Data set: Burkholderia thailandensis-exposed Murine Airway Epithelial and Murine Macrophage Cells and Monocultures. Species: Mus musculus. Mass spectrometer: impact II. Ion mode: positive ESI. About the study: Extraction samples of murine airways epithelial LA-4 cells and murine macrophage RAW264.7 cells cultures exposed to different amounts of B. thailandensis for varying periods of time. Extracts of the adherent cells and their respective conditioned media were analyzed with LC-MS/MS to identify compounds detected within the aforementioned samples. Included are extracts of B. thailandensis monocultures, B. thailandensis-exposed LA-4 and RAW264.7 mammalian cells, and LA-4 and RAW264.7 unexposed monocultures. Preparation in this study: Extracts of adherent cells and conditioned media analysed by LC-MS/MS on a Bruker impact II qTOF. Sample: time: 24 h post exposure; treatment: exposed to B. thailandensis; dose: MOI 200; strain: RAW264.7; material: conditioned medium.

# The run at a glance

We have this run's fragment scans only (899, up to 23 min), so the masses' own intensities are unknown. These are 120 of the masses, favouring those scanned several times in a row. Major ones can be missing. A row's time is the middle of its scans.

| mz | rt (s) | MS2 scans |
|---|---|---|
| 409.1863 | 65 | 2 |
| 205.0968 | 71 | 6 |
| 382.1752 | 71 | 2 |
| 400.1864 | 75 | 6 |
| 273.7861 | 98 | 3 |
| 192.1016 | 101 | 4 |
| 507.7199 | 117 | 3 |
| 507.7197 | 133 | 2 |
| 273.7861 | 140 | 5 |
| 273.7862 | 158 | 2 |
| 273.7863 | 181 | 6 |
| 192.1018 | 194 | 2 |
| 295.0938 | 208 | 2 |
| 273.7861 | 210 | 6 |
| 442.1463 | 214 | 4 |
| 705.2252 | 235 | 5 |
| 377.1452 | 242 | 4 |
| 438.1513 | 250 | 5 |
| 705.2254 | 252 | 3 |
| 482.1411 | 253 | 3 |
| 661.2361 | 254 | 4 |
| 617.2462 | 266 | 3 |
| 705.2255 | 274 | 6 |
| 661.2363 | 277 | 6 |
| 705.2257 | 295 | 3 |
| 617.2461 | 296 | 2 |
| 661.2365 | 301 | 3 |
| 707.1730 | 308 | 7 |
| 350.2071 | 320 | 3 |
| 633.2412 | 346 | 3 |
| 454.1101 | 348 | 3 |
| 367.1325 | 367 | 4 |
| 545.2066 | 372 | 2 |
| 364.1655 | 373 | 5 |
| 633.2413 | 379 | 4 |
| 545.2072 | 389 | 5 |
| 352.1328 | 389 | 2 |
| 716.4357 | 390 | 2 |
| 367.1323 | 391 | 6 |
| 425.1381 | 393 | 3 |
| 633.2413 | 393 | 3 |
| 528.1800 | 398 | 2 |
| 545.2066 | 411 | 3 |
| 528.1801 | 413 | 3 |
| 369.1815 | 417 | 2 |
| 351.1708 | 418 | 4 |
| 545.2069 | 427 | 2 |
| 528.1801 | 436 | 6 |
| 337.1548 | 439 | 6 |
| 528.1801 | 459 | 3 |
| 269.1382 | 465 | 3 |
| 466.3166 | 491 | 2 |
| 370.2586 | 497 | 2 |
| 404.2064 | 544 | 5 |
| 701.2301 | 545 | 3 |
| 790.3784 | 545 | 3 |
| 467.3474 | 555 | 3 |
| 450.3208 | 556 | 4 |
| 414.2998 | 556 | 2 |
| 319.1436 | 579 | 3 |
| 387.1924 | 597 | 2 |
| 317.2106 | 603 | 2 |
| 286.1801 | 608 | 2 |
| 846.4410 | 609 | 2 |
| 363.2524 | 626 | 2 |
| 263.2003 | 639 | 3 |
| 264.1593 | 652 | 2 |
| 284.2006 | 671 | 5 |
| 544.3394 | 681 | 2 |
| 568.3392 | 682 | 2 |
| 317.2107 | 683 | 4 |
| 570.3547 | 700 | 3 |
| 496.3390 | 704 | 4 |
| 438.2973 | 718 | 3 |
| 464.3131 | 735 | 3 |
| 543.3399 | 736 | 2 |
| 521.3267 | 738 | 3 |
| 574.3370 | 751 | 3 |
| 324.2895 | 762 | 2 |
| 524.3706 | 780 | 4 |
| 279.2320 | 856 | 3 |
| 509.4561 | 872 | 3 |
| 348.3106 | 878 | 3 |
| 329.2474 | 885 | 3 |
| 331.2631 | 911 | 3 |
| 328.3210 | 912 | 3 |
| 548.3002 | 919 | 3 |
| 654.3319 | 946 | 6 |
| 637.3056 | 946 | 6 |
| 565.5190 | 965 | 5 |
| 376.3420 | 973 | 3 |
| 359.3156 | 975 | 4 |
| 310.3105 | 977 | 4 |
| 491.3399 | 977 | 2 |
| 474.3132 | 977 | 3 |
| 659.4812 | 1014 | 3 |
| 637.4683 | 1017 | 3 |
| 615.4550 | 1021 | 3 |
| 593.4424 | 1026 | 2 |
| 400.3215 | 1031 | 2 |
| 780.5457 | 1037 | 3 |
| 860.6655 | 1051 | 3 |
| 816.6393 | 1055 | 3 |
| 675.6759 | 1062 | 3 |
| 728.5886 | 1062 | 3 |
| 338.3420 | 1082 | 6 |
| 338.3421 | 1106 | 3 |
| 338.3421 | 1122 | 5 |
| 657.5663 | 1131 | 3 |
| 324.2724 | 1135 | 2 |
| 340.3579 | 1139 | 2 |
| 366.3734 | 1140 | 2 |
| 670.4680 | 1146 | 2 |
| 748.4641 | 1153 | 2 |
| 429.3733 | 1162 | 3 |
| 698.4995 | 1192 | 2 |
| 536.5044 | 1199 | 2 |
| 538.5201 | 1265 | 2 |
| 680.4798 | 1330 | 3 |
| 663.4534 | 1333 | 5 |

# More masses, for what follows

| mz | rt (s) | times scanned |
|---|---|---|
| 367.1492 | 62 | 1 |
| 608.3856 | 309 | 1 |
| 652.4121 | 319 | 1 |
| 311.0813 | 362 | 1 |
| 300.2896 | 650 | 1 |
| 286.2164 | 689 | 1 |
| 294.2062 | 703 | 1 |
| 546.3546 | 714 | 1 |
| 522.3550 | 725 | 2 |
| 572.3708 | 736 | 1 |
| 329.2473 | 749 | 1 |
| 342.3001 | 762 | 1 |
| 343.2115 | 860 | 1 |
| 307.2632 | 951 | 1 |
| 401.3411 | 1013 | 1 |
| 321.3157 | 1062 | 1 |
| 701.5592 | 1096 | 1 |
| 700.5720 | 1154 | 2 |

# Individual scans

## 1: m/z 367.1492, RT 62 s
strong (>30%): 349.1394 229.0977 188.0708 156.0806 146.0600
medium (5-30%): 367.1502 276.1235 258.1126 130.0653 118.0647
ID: [M+H]+ of C17H22N2O7; best candidate, uncertain: 1-beta-D-Glucopyranosyl-L-tryptophan, NC(Cc1cn(C2OC(CO)C(O)C(O)C2O)c2ccccc12)C(=O)O. Estimated probability 0.65. Class: Nucleoside and nucleotide analogues.
Chance of each structure for C17H22N2O7 [M+H]+:
  1-beta-D-Glucopyranosyl-L-tryptophan, NC(Cc1cn(C2OC(CO)C(O)C(O)C2O)c2ccccc12)C(=O)O (65%)
  Tryptophan 2-C-mannoside, NC(Cc1c(C2OC(CO)C(O)C(O)C2O)[nH]c2ccccc12)C(=O)O (9%)
  not listed (26%)
Peak formulas, by exact mass:
  118.0647: C8H8N+
  130.0653: C9H8N+
  146.0600: C9H8NO+
  156.0806: C11H10N+
  188.0708: C11H10NO2+
  229.0977: C13H13N2O2+
  258.1126: C15H16NO3+
  276.1235: C15H18NO4+ loss of C2H5NO3
  349.1394: C17H21N2O6+ loss of H2O
  367.1502: C17H23N2O7+ precursor

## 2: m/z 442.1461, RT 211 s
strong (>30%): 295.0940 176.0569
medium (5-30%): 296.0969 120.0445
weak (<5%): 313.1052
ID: Neutral formula C19H19N7O6 ([M+H]+); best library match folic acid, SMILES c1(=N)nc(O)c2nc(CNc3ccc(C(=O)NC(CCC(=O)O)C(=O)O)cc3)cnc2[nH]1. Class: Carboxylic acids and derivatives.
Peak formulas, by exact mass:
  120.0445: C7H6NO+
  176.0569: C7H6N5O+ from *Cc1cnc2[nH]c(=N)nc(O)c2n1
  295.0940: C14H11N6O2+ from *C(=O)c1ccc(NCc2cnc3[nH]c(=N)nc(O)c3n2)cc1
  313.1052: C14H13N6O3+

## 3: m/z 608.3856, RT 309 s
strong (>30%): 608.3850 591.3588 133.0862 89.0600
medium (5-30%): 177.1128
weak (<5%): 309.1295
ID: [M+NH4]+ of C26H54O14, probably HO-PEG13-OH, OCCOCCOCCOCCOCCOCCOCCOCCOCCOCCOCCOCCOCCO. Estimated probability 0.75. Class: Organooxygen compounds.
Chance of each structure for C26H54O14 [M+NH4]+:
  HO-PEG13-OH, OCCOCCOCCOCCOCCOCCOCCOCCOCCOCCOCCOCCOCCO (75%)
  not listed (25%)
Peak formulas, by exact mass:
  89.0600: C4H9O2+ from *CCOCCO
  133.0862: C6H13O3+ from *CCOCCOCCO
  177.1128: C8H17O4+ from *CCOCCOCCOCCO
  591.3588: C26H55O14+ loss of NH3
  608.3850: C26H58NO14+ precursor

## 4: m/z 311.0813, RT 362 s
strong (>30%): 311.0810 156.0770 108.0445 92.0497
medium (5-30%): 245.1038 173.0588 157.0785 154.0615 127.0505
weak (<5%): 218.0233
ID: C12H14N4O4S, seen as [M+H]+. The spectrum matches Sulfadimethoxine, COc1cc(NS(=O)(=O)c2ccc(N)cc2)nc(OC)n1 (MSI level 2). (Benzene and substituted derivatives).
Peak formulas, by exact mass:
  92.0497: C6H6N+ from *c1ccc(N)cc1
  108.0445: C6H6NO+
  127.0505: C5H7N2O2+
  154.0615: C6H8N3O2+ from *Nc1cc(OC)nc(OC)n1
  156.0770: C6H10N3O2+ from *Nc1cc(OC)nc(OC)n1
  218.0233: C6H8N3O4S+ from *S(=O)(=O)Nc1cc(OC)nc(OC)n1
  245.1038: C12H13N4O2+ loss of H2O2S
  311.0810: C12H15N4O4S+ precursor

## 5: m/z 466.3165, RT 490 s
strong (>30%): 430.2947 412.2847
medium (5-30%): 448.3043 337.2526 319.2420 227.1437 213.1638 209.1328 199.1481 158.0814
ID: glycocholic acid, C26H43NO6, [M+H]+, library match (level 2). SMILES CC(CCC(=O)NCC(=O)O)C1CCC2C3C(O)CC4CC(O)CCC4(C)C3CC(O)C12C. (Steroids and steroid derivatives).
Peak formulas, by exact mass:
  158.0814: C7H12NO3+ from *C(C)CCC(=O)NCC(=O)O
  199.1481: C15H19+
  209.1328: C16H17+
  213.1638: C16H21+
  227.1437: C16H19O+
  319.2420: C24H31+
  337.2526: C24H33O+
  412.2847: C26H38NO3+ loss of 3 H2O
  430.2947: C26H40NO4+ loss of 2 H2O
  448.3043: C26H42NO5+ loss of H2O

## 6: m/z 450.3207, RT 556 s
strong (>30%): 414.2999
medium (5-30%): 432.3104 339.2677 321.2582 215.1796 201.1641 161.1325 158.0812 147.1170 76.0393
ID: Glycoursodeoxycholic acid, C26H43NO5, [M+H]+, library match (level 2). SMILES CC(CCC(=O)NCC(=O)O)C1CCC2C3C(O)CC4CC(O)CCC4(C)C3CCC12C Ambiguous: glycodeoxycholic acid (CC(CCC(=O)NCC(=O)O)C1CCC2C3CCC4CC(O)CCC4(C)C3CC(O)C12C) fits too. (Steroids and steroid derivatives).
Peak formulas, by exact mass:
  76.0393: C2H6NO2+
  147.1170: C11H15+
  158.0812: C7H12NO3+
  161.1325: C12H17+
  201.1641: C15H21+
  215.1796: C16H23+
  321.2582: C24H33+
  339.2677: C24H35O+
  414.2999: C26H40NO3+ loss of 2 H2O
  432.3104: C26H42NO4+ loss of H2O

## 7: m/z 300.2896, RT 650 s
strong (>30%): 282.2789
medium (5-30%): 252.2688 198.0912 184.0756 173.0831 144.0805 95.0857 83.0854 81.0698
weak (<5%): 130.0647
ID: Tentative: SPB 18:1;O2 (C18H37NO2, [M+H]+). Compound class: sphingoid base.
Peak formulas, by exact mass:
  81.0698: C6H9+
  83.0854: C6H11+
  95.0857: C7H11+
  252.2688: C17H34N+ loss of CH4O2
  282.2789: C18H36NO+ loss of H2O

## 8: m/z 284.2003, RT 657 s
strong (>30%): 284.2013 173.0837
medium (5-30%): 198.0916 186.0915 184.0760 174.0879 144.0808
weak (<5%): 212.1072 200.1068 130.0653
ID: [M+H]+ of C19H25NO; best candidate, uncertain: 3-methyl-2-[(E)-non-2-enyl]-1H-quinolin-4-one, CCCCCCC=CCc1[nH]c2ccccc2c(=O)c1C. Estimated probability 0.62. Class: Quinolines and derivatives.
Chance of each structure for C19H25NO [M+H]+:
  3-methyl-2-[(E)-non-2-enyl]-1H-quinolin-4-one, CCCCCCC=CCc1[nH]c2ccccc2c(=O)c1C (62%)
  2-methyl-3-[(Z)-non-2-enyl]-1H-quinolin-4-one, CCCCCCC=CCc1c(C)[nH]c2ccccc2c1=O (6%)
  not listed (32%)
Peak formulas, by exact mass:
  144.0808: C10H10N+
  173.0837: C11H11NO+•
  184.0760: C12H10NO+
  186.0915: C12H12NO+ loss of C7H14
  198.0916: C13H12NO+ loss of C6H14
  200.1068: C13H14NO+ loss of C6H12
  212.1072: C14H14NO+ loss of C5H12
  284.2013: C19H26NO+ precursor

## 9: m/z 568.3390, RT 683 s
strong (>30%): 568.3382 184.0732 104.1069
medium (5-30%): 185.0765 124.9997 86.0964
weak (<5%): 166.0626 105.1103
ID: Lipid: LPC 22:6 (C30H50NO7P, [M+H]+). Double-bond position and branching are not determined.
Peak formulas, by exact mass:
  86.0964: C5H12N+
  104.1069: C5H14NO+
  124.9997: C2H6O4P+
  166.0626: C5H13NO3P+
  184.0732: C5H15NO4P+
  568.3382: C30H51NO7P+ precursor

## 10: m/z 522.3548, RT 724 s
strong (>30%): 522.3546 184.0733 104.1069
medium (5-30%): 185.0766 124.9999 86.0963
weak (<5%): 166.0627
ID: LPC 18:1, C26H52NO7P, [M+H]+; lysophosphatidylcholine by its class-specific fragments.
Peak formulas, by exact mass:
  86.0963: C5H12N+
  104.1069: C5H14NO+
  124.9999: C2H6O4P+
  184.0733: C5H15NO4P+
  522.3546: C26H53NO7P+ precursor

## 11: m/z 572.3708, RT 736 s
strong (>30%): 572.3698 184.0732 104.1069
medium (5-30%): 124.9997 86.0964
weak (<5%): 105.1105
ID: Lipid: LPC 22:4 (C30H54NO7P, [M+H]+). Double-bond position and branching are not determined.
Peak formulas, by exact mass:
  86.0964: C5H12N+
  104.1069: C5H14NO+
  124.9997: C2H6O4P+
  184.0732: C5H15NO4P+
  572.3698: C30H55NO7P+ precursor

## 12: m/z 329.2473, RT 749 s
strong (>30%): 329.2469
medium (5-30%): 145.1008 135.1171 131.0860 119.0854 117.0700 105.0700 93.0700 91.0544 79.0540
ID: Likely the lipid FA 22:5;O (C22H34O3, [M+H-H2O]+). Estimated probability 0.76.
Peak formulas, by exact mass:
  79.0540: C6H7+
  91.0544: C7H7+
  93.0700: C7H9+
  105.0700: C8H9+
  117.0700: C9H9+
  119.0854: C9H11+
  131.0860: C10H11+
  135.1171: C10H15+
  145.1008: C11H13+
  329.2469: C22H33O2+ precursor

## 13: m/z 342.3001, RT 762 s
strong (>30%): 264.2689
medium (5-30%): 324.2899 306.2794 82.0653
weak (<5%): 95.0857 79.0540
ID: Tentatively the lipid Cer 20:1;O2 (C20H39NO3, [M+H]+). Estimated probability 0.60.
Peak formulas, by exact mass:
  82.0653: C5H8N+
  95.0857: C7H11+
  264.2689: C18H34N+ loss of C2H6O3
  306.2794: C20H36NO+ loss of 2 H2O
  324.2899: C20H38NO2+ loss of H2O

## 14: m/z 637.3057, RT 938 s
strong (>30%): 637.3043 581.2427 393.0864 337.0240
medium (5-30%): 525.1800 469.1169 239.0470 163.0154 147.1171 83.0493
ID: [M+H]+ of C33H50O8P2; best candidate, uncertain: CC(C)(C)c1ccc(OP2(=O)OCC3(CO2)COP(=O)(Oc2ccc(C(C)(C)C)cc2C(C)(C)C)OC3)c(C(C)(C)C)c1. Estimated probability 0.63.
Chance of each structure for C33H50O8P2 [M+H]+:
  CC(C)(C)c1ccc(OP2(=O)OCC3(CO2)COP(=O)(Oc2ccc(C(C)(C)C)cc2C(C)(C)C)OC3)c(C(C)(C)C)c1 (63%)
  not listed (37%)
Peak formulas, by exact mass:
  83.0493: C5H7O+
  147.1171: C11H15+
  163.0154: C5H8O4P+
  239.0470: C11H12O4P+
  337.0240: C11H15O8P2+
  393.0864: C15H23O8P2+
  469.1169: C21H27O8P2+
  525.1800: C25H35O8P2+
  581.2427: C29H43O8P2+ loss of C4H8
  637.3043: C33H51O8P2+ precursor

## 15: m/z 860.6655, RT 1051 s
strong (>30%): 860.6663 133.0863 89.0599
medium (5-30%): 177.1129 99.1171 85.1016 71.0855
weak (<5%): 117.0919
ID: [M+NH4]+ of C44H90O14; a weak lead is CCCCCCCCCCCCCCCCCCOCCOCCOCCOCCOCCOCCOCCOCCOCCOCCOCCOCCOCCO or something close to it. Estimated probability 0.59. Class: Organooxygen compounds.
Peak formulas, by exact mass:
  71.0855: C5H11+
  85.1016: C6H13+
  89.0599: C4H9O2+
  99.1171: C7H15+
  117.0919: C6H13O2+
  133.0863: C6H13O3+
  177.1129: C8H17O4+
  860.6663: C44H94NO14+ precursor

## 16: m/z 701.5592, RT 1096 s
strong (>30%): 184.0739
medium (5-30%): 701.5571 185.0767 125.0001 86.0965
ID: [M+H]+ of SM 34:2;O2, C39H77N2O6P (rule-based lipid annotation).
Peak formulas, by exact mass:
  86.0965: C5H12N+
  125.0001: C2H6O4P+
  184.0739: C5H15NO4P+
  701.5571: C39H78N2O6P+ precursor

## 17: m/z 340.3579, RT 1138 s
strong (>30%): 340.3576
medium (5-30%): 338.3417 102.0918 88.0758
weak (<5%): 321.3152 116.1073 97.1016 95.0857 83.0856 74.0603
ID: [M+H]+ of C22H45NO; a weak lead is Docosanamide, CCCCCCCCCCCCCCCCCCCCCC(N)=O or something close to it. Estimated probability 0.69. Class: Fatty Acyls.
Peak formulas, by exact mass:
  74.0603: C3H8NO+
  83.0856: C6H11+
  88.0758: C4H10NO+
  95.0857: C7H11+
  97.1016: C7H13+
  102.0918: C5H12NO+
  116.1073: C6H14NO+
  340.3576: C22H46NO+ precursor

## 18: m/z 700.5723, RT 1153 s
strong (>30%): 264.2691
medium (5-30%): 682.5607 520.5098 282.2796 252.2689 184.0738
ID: The fragments point to hexosylceramide: HexCer 18:1;O2/16:0, C40H77NO8, [M+H]+.
Peak formulas, by exact mass:
  252.2689: C17H34N+
  264.2691: C18H34N+
  282.2796: C18H36NO+
  520.5098: C34H66NO2+
  682.5607: C40H76NO7+ loss of H2O

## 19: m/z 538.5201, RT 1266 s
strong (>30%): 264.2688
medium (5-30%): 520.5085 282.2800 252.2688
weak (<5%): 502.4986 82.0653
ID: Lipid: Cer 18:1;O2/16:0 (C34H67NO3, [M+H]+).
Peak formulas, by exact mass:
  252.2688: C17H34N+
  264.2688: C18H34N+
  282.2800: C18H36NO+
  520.5085: C34H66NO2+ loss of H2O

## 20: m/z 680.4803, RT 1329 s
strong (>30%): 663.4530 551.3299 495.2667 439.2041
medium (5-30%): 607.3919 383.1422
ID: [M+NH4]+ of C42H63O4P, probably Tris(2,4-di-tert-butylphenyl)phosphate, CC(C)(C)c1ccc(OP(=O)(Oc2ccc(C(C)(C)C)cc2C(C)(C)C)Oc2ccc(C(C)(C)C)cc2C(C)(C)C)c(C(C)(C)C)c1. Estimated probability 0.83. Class: Organic phosphoric acids and derivatives.
Chance of each structure for C42H63O4P [M+NH4]+:
  Tris(2,4-di-tert-butylphenyl)phosphate, CC(C)(C)c1ccc(OP(=O)(Oc2ccc(C(C)(C)C)cc2C(C)(C)C)Oc2ccc(C(C)(C)C)cc2C(C)(C)C)c(C(C)(C)C)c1 (83%)
  not listed (17%)
Peak formulas, by exact mass:
  383.1422: C22H24O4P+
  439.2041: C26H32O4P+
  495.2667: C30H40O4P+
  551.3299: C34H48O4P+
  607.3919: C38H56O4P+ loss of C4H11N
  663.4530: C42H64O4P+ loss of NH3

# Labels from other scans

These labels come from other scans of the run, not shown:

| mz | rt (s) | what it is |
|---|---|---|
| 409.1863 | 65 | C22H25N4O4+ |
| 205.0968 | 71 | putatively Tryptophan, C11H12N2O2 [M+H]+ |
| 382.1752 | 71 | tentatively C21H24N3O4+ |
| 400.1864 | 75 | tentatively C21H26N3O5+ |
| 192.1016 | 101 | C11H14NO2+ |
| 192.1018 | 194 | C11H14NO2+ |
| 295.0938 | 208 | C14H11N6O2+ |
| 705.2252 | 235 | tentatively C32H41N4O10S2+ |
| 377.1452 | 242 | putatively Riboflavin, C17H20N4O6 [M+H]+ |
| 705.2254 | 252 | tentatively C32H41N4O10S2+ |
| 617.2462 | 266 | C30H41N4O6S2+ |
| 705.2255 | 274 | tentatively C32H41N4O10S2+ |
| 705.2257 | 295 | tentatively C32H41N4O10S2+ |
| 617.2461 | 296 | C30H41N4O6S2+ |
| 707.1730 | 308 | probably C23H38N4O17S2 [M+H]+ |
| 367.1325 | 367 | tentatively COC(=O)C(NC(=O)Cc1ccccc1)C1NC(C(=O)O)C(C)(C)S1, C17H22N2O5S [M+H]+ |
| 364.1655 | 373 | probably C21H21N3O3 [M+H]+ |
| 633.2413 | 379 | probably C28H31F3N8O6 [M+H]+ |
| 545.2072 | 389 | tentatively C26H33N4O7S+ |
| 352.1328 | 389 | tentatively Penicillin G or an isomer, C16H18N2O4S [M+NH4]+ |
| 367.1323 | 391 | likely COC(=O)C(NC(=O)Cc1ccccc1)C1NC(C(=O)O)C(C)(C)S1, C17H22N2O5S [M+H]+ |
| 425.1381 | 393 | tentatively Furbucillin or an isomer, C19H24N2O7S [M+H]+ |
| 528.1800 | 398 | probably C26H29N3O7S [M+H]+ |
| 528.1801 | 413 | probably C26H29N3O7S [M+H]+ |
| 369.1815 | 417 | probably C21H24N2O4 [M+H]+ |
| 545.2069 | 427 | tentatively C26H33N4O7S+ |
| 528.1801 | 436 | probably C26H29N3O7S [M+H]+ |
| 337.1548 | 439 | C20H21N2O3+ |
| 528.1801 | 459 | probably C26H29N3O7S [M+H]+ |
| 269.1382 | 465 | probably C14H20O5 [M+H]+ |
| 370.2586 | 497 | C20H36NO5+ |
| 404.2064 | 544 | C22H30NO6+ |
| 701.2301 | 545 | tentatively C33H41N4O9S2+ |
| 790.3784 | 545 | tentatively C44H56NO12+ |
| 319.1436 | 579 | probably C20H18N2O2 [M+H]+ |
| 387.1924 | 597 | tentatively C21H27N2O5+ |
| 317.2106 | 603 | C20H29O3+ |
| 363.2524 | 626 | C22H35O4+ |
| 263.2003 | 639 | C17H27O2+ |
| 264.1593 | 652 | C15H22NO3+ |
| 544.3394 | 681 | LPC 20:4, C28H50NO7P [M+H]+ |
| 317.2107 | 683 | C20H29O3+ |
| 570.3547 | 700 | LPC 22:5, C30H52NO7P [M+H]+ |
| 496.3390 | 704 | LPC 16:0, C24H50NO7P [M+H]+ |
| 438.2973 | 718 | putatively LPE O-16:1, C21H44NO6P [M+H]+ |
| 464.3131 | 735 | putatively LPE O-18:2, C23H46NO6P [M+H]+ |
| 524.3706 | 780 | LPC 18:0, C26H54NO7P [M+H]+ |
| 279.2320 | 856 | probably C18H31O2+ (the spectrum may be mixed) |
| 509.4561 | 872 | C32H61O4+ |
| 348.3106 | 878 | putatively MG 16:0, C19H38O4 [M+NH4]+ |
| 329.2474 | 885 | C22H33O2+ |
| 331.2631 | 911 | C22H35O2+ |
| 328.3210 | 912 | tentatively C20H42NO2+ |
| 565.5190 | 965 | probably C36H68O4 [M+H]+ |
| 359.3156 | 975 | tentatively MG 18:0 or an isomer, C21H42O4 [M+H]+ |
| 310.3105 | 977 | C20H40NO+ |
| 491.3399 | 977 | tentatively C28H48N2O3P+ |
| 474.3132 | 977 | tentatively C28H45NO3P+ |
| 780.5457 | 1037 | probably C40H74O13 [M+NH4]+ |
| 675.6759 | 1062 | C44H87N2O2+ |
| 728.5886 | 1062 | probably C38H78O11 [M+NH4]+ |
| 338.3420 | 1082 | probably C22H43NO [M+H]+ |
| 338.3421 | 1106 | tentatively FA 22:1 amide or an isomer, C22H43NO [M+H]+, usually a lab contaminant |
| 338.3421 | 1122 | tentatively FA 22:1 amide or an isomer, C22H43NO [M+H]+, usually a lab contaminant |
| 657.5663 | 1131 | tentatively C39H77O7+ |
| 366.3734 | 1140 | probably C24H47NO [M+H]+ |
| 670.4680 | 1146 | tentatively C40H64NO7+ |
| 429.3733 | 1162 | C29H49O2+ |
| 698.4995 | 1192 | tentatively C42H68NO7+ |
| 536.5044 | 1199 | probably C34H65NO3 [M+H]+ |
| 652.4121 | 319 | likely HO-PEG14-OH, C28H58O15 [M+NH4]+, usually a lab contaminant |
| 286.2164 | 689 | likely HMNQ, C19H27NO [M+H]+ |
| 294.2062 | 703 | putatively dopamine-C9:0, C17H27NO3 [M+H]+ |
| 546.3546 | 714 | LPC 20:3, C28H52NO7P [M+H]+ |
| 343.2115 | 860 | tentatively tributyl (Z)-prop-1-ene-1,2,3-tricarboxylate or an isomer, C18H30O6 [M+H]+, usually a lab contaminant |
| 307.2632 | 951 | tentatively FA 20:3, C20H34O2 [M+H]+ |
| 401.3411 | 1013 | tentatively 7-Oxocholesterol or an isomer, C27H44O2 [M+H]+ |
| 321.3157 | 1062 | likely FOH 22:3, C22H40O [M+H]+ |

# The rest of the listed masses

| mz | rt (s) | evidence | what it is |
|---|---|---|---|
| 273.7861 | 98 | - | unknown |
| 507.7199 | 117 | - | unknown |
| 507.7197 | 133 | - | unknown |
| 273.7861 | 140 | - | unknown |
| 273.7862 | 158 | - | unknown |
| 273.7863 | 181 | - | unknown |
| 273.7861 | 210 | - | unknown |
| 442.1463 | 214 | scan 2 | putatively folic acid, C19H19N7O6 [M+H]+ |
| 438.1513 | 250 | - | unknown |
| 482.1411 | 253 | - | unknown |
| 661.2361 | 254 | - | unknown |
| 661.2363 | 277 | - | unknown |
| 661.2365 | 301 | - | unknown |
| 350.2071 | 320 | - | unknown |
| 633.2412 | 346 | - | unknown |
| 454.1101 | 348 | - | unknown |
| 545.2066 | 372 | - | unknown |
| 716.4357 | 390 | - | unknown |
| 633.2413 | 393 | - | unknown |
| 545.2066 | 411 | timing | probably [M+NH4]+ of the molecule that gives 528.1801 (C26H29N3O7S) |
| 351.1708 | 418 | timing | probably [M+H-H2O]+ of the molecule that gives 369.1815 (C21H24N2O4) |
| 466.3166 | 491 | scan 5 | putatively glycocholic acid, C26H43NO6 [M+H]+ |
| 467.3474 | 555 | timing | probably [M+NH4]+ of the molecule that gives 450.3208 (putatively Glycoursodeoxycholic acid or an isomer) |
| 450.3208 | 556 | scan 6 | putatively Glycoursodeoxycholic acid or an isomer, C26H43NO5 [M+H]+ |
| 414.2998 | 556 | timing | probably [M+H-2H2O]+ of the molecule that gives 450.3208 (putatively Glycoursodeoxycholic acid or an isomer) |
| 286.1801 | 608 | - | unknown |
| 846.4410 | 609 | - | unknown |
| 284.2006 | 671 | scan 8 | tentatively 3-methyl-2-[(E)-non-2-enyl]-1H-quinolin-4-one, C19H25NO [M+H]+ |
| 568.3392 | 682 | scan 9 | LPC 22:6, C30H50NO7P [M+H]+ |
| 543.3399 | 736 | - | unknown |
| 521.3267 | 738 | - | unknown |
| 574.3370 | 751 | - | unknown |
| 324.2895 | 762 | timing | probably [M+H-H2O]+ of the molecule that gives 342.3001 (tentatively Cer 20:1;O2) |
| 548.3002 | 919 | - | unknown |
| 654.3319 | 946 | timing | probably [M+NH4]+ of the molecule that gives 637.3056 (C33H50O8P2), usually a lab contaminant |
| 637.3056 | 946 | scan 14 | tentatively CC(C)(C)c1ccc(OP2(=O)OCC3(CO2)COP(=O)(Oc2ccc(C(C)(C)C)cc2C(C)(C)C)OC3)c(C(C)(C)C)c1, C33H50O8P2 [M+H]+, usually a lab contaminant |
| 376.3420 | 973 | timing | probably [M+NH4]+ of the molecule that gives 359.3156 (tentatively MG 18:0 or an isomer) |
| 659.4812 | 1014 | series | probably an ethoxylated polymer, one of a series with steps of C2H4O |
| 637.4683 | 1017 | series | probably an ethoxylated polymer, one of a series with steps of C2H4O |
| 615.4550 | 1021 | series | probably an ethoxylated polymer, one of a series with steps of C2H4O |
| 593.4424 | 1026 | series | probably an ethoxylated polymer, one of a series with steps of C2H4O |
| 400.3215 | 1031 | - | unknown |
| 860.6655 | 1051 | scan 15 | tentatively CCCCCCCCCCCCCCCCCCOCCOCCOCCOCCOCCOCCOCCOCCOCCOCCOCCOCCOCCO or an isomer, C44H90O14 [M+NH4]+, usually a lab contaminant |
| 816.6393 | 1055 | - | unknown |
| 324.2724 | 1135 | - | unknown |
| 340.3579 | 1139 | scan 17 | tentatively Docosanamide or an isomer, C22H45NO [M+H]+, usually a lab contaminant |
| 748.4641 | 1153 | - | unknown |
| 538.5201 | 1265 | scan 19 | Cer 18:1;O2/16:0, C34H67NO3 [M+H]+ |
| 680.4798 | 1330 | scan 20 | likely Tris(2,4-di-tert-butylphenyl)phosphate, C42H63O4P [M+NH4]+, usually a lab contaminant |
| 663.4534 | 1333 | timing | probably [M+H]+ of the molecule that gives 680.4798 (likely Tris(2,4-di-tert-butylphenyl)phosphate), usually a lab contaminant |
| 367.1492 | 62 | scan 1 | tentatively 1-beta-D-Glucopyranosyl-L-tryptophan, C17H22N2O7 [M+H]+ |
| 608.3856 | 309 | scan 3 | likely HO-PEG13-OH, C26H54O14 [M+NH4]+, usually a lab contaminant |
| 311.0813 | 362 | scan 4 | putatively Sulfadimethoxine, C12H14N4O4S [M+H]+, often an added standard |
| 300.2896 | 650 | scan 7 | tentatively SPB 18:1;O2 or an isomer, C18H37NO2 [M+H]+ |
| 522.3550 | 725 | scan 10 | LPC 18:1, C26H52NO7P [M+H]+ |
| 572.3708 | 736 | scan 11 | LPC 22:4, C30H54NO7P [M+H]+ |
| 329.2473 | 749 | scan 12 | likely FA 22:5;O, C22H34O3 [M+H-H2O]+ |
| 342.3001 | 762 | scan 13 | tentatively Cer 20:1;O2, C20H39NO3 [M+H]+ |
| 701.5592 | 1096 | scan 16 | SM 34:2;O2, C39H77N2O6P [M+H]+ |
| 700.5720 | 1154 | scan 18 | HexCer 18:1;O2/16:0, C40H77NO8 [M+H]+ |

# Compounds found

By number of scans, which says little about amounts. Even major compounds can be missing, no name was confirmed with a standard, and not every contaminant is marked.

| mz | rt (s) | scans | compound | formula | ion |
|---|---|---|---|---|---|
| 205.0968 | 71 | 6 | putatively Tryptophan | C11H12N2O2 | [M+H]+ |
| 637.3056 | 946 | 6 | tentatively CC(C)(C)c1ccc(OP2(=O)OCC3(CO2)COP(=O)(Oc2ccc(C(C)(C)C)cc2C(C)(C)C)OC3)c(C(C)(C)C)c1, usually a lab contaminant | C33H50O8P2 | [M+H]+ |
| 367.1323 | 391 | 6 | likely COC(=O)C(NC(=O)Cc1ccccc1)C1NC(C(=O)O)C(C)(C)S1 | C17H22N2O5S | [M+H]+ |
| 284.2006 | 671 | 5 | tentatively 3-methyl-2-[(E)-non-2-enyl]-1H-quinolin-4-one | C19H25NO | [M+H]+ |
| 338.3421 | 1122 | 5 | tentatively FA 22:1 amide or an isomer, usually a lab contaminant | C22H43NO | [M+H]+ |
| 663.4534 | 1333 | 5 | likely Tris(2,4-di-tert-butylphenyl)phosphate, usually a lab contaminant | C42H63O4P | probably [M+H]+ |
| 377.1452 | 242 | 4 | putatively Riboflavin | C17H20N4O6 | [M+H]+ |
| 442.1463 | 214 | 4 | putatively folic acid | C19H19N7O6 | [M+H]+ |
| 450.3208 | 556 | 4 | putatively Glycoursodeoxycholic acid or an isomer | C26H43NO5 | [M+H]+ |
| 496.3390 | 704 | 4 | LPC 16:0 | C24H50NO7P | [M+H]+ |
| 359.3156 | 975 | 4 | tentatively MG 18:0 or an isomer | C21H42O4 | [M+H]+ |
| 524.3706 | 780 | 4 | LPC 18:0 | C26H54NO7P | [M+H]+ |
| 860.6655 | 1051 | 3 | tentatively CCCCCCCCCCCCCCCCCCOCCOCCOCCOCCOCCOCCOCCOCCOCCOCCOCCOCCOCCO or an isomer, usually a lab contaminant | C44H90O14 | [M+NH4]+ |
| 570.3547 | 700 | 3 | LPC 22:5 | C30H52NO7P | [M+H]+ |
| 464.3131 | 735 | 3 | putatively LPE O-18:2 | C23H46NO6P | [M+H]+ |
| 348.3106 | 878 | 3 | putatively MG 16:0 | C19H38O4 | [M+NH4]+ |
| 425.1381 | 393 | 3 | tentatively Furbucillin or an isomer | C19H24N2O7S | [M+H]+ |
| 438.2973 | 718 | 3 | putatively LPE O-16:1 | C21H44NO6P | [M+H]+ |
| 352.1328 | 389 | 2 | tentatively Penicillin G or an isomer | C16H18N2O4S | [M+NH4]+ |
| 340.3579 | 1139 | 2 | tentatively Docosanamide or an isomer, usually a lab contaminant | C22H45NO | [M+H]+ |
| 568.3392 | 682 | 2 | LPC 22:6 | C30H50NO7P | [M+H]+ |
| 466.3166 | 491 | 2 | putatively glycocholic acid | C26H43NO6 | [M+H]+ |
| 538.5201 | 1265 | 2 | Cer 18:1;O2/16:0 | C34H67NO3 | [M+H]+ |
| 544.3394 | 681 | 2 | LPC 20:4 | C28H50NO7P | [M+H]+ |
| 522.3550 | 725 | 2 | LPC 18:1 | C26H52NO7P | [M+H]+ |
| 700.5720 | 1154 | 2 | HexCer 18:1;O2/16:0 | C40H77NO8 | [M+H]+ |
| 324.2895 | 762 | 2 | tentatively Cer 20:1;O2 | C20H39NO3 | probably [M+H-H2O]+ |
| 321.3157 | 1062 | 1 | likely FOH 22:3 | C22H40O | [M+H]+ |
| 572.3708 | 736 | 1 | LPC 22:4 | C30H54NO7P | [M+H]+ |
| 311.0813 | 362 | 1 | putatively Sulfadimethoxine, often an added standard | C12H14N4O4S | [M+H]+ |
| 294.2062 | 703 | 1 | putatively dopamine-C9:0 | C17H27NO3 | [M+H]+ |
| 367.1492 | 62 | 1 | tentatively 1-beta-D-Glucopyranosyl-L-tryptophan | C17H22N2O7 | [M+H]+ |
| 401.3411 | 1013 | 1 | tentatively 7-Oxocholesterol or an isomer | C27H44O2 | [M+H]+ |
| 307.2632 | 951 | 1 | tentatively FA 20:3 | C20H34O2 | [M+H]+ |
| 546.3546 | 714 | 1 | LPC 20:3 | C28H52NO7P | [M+H]+ |
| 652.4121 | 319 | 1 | likely HO-PEG14-OH, usually a lab contaminant | C28H58O15 | [M+NH4]+ |
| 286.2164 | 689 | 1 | likely HMNQ | C19H27NO | [M+H]+ |
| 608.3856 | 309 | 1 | likely HO-PEG13-OH, usually a lab contaminant | C26H54O14 | [M+NH4]+ |
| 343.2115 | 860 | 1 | tentatively tributyl (Z)-prop-1-ene-1,2,3-tricarboxylate or an isomer, usually a lab contaminant | C18H30O6 | [M+H]+ |
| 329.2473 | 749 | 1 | likely FA 22:5;O | C22H34O3 | [M+H-H2O]+ |
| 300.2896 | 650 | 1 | tentatively SPB 18:1;O2 or an isomer | C18H37NO2 | [M+H]+ |
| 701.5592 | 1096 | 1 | SM 34:2;O2 | C39H77N2O6P | [M+H]+ |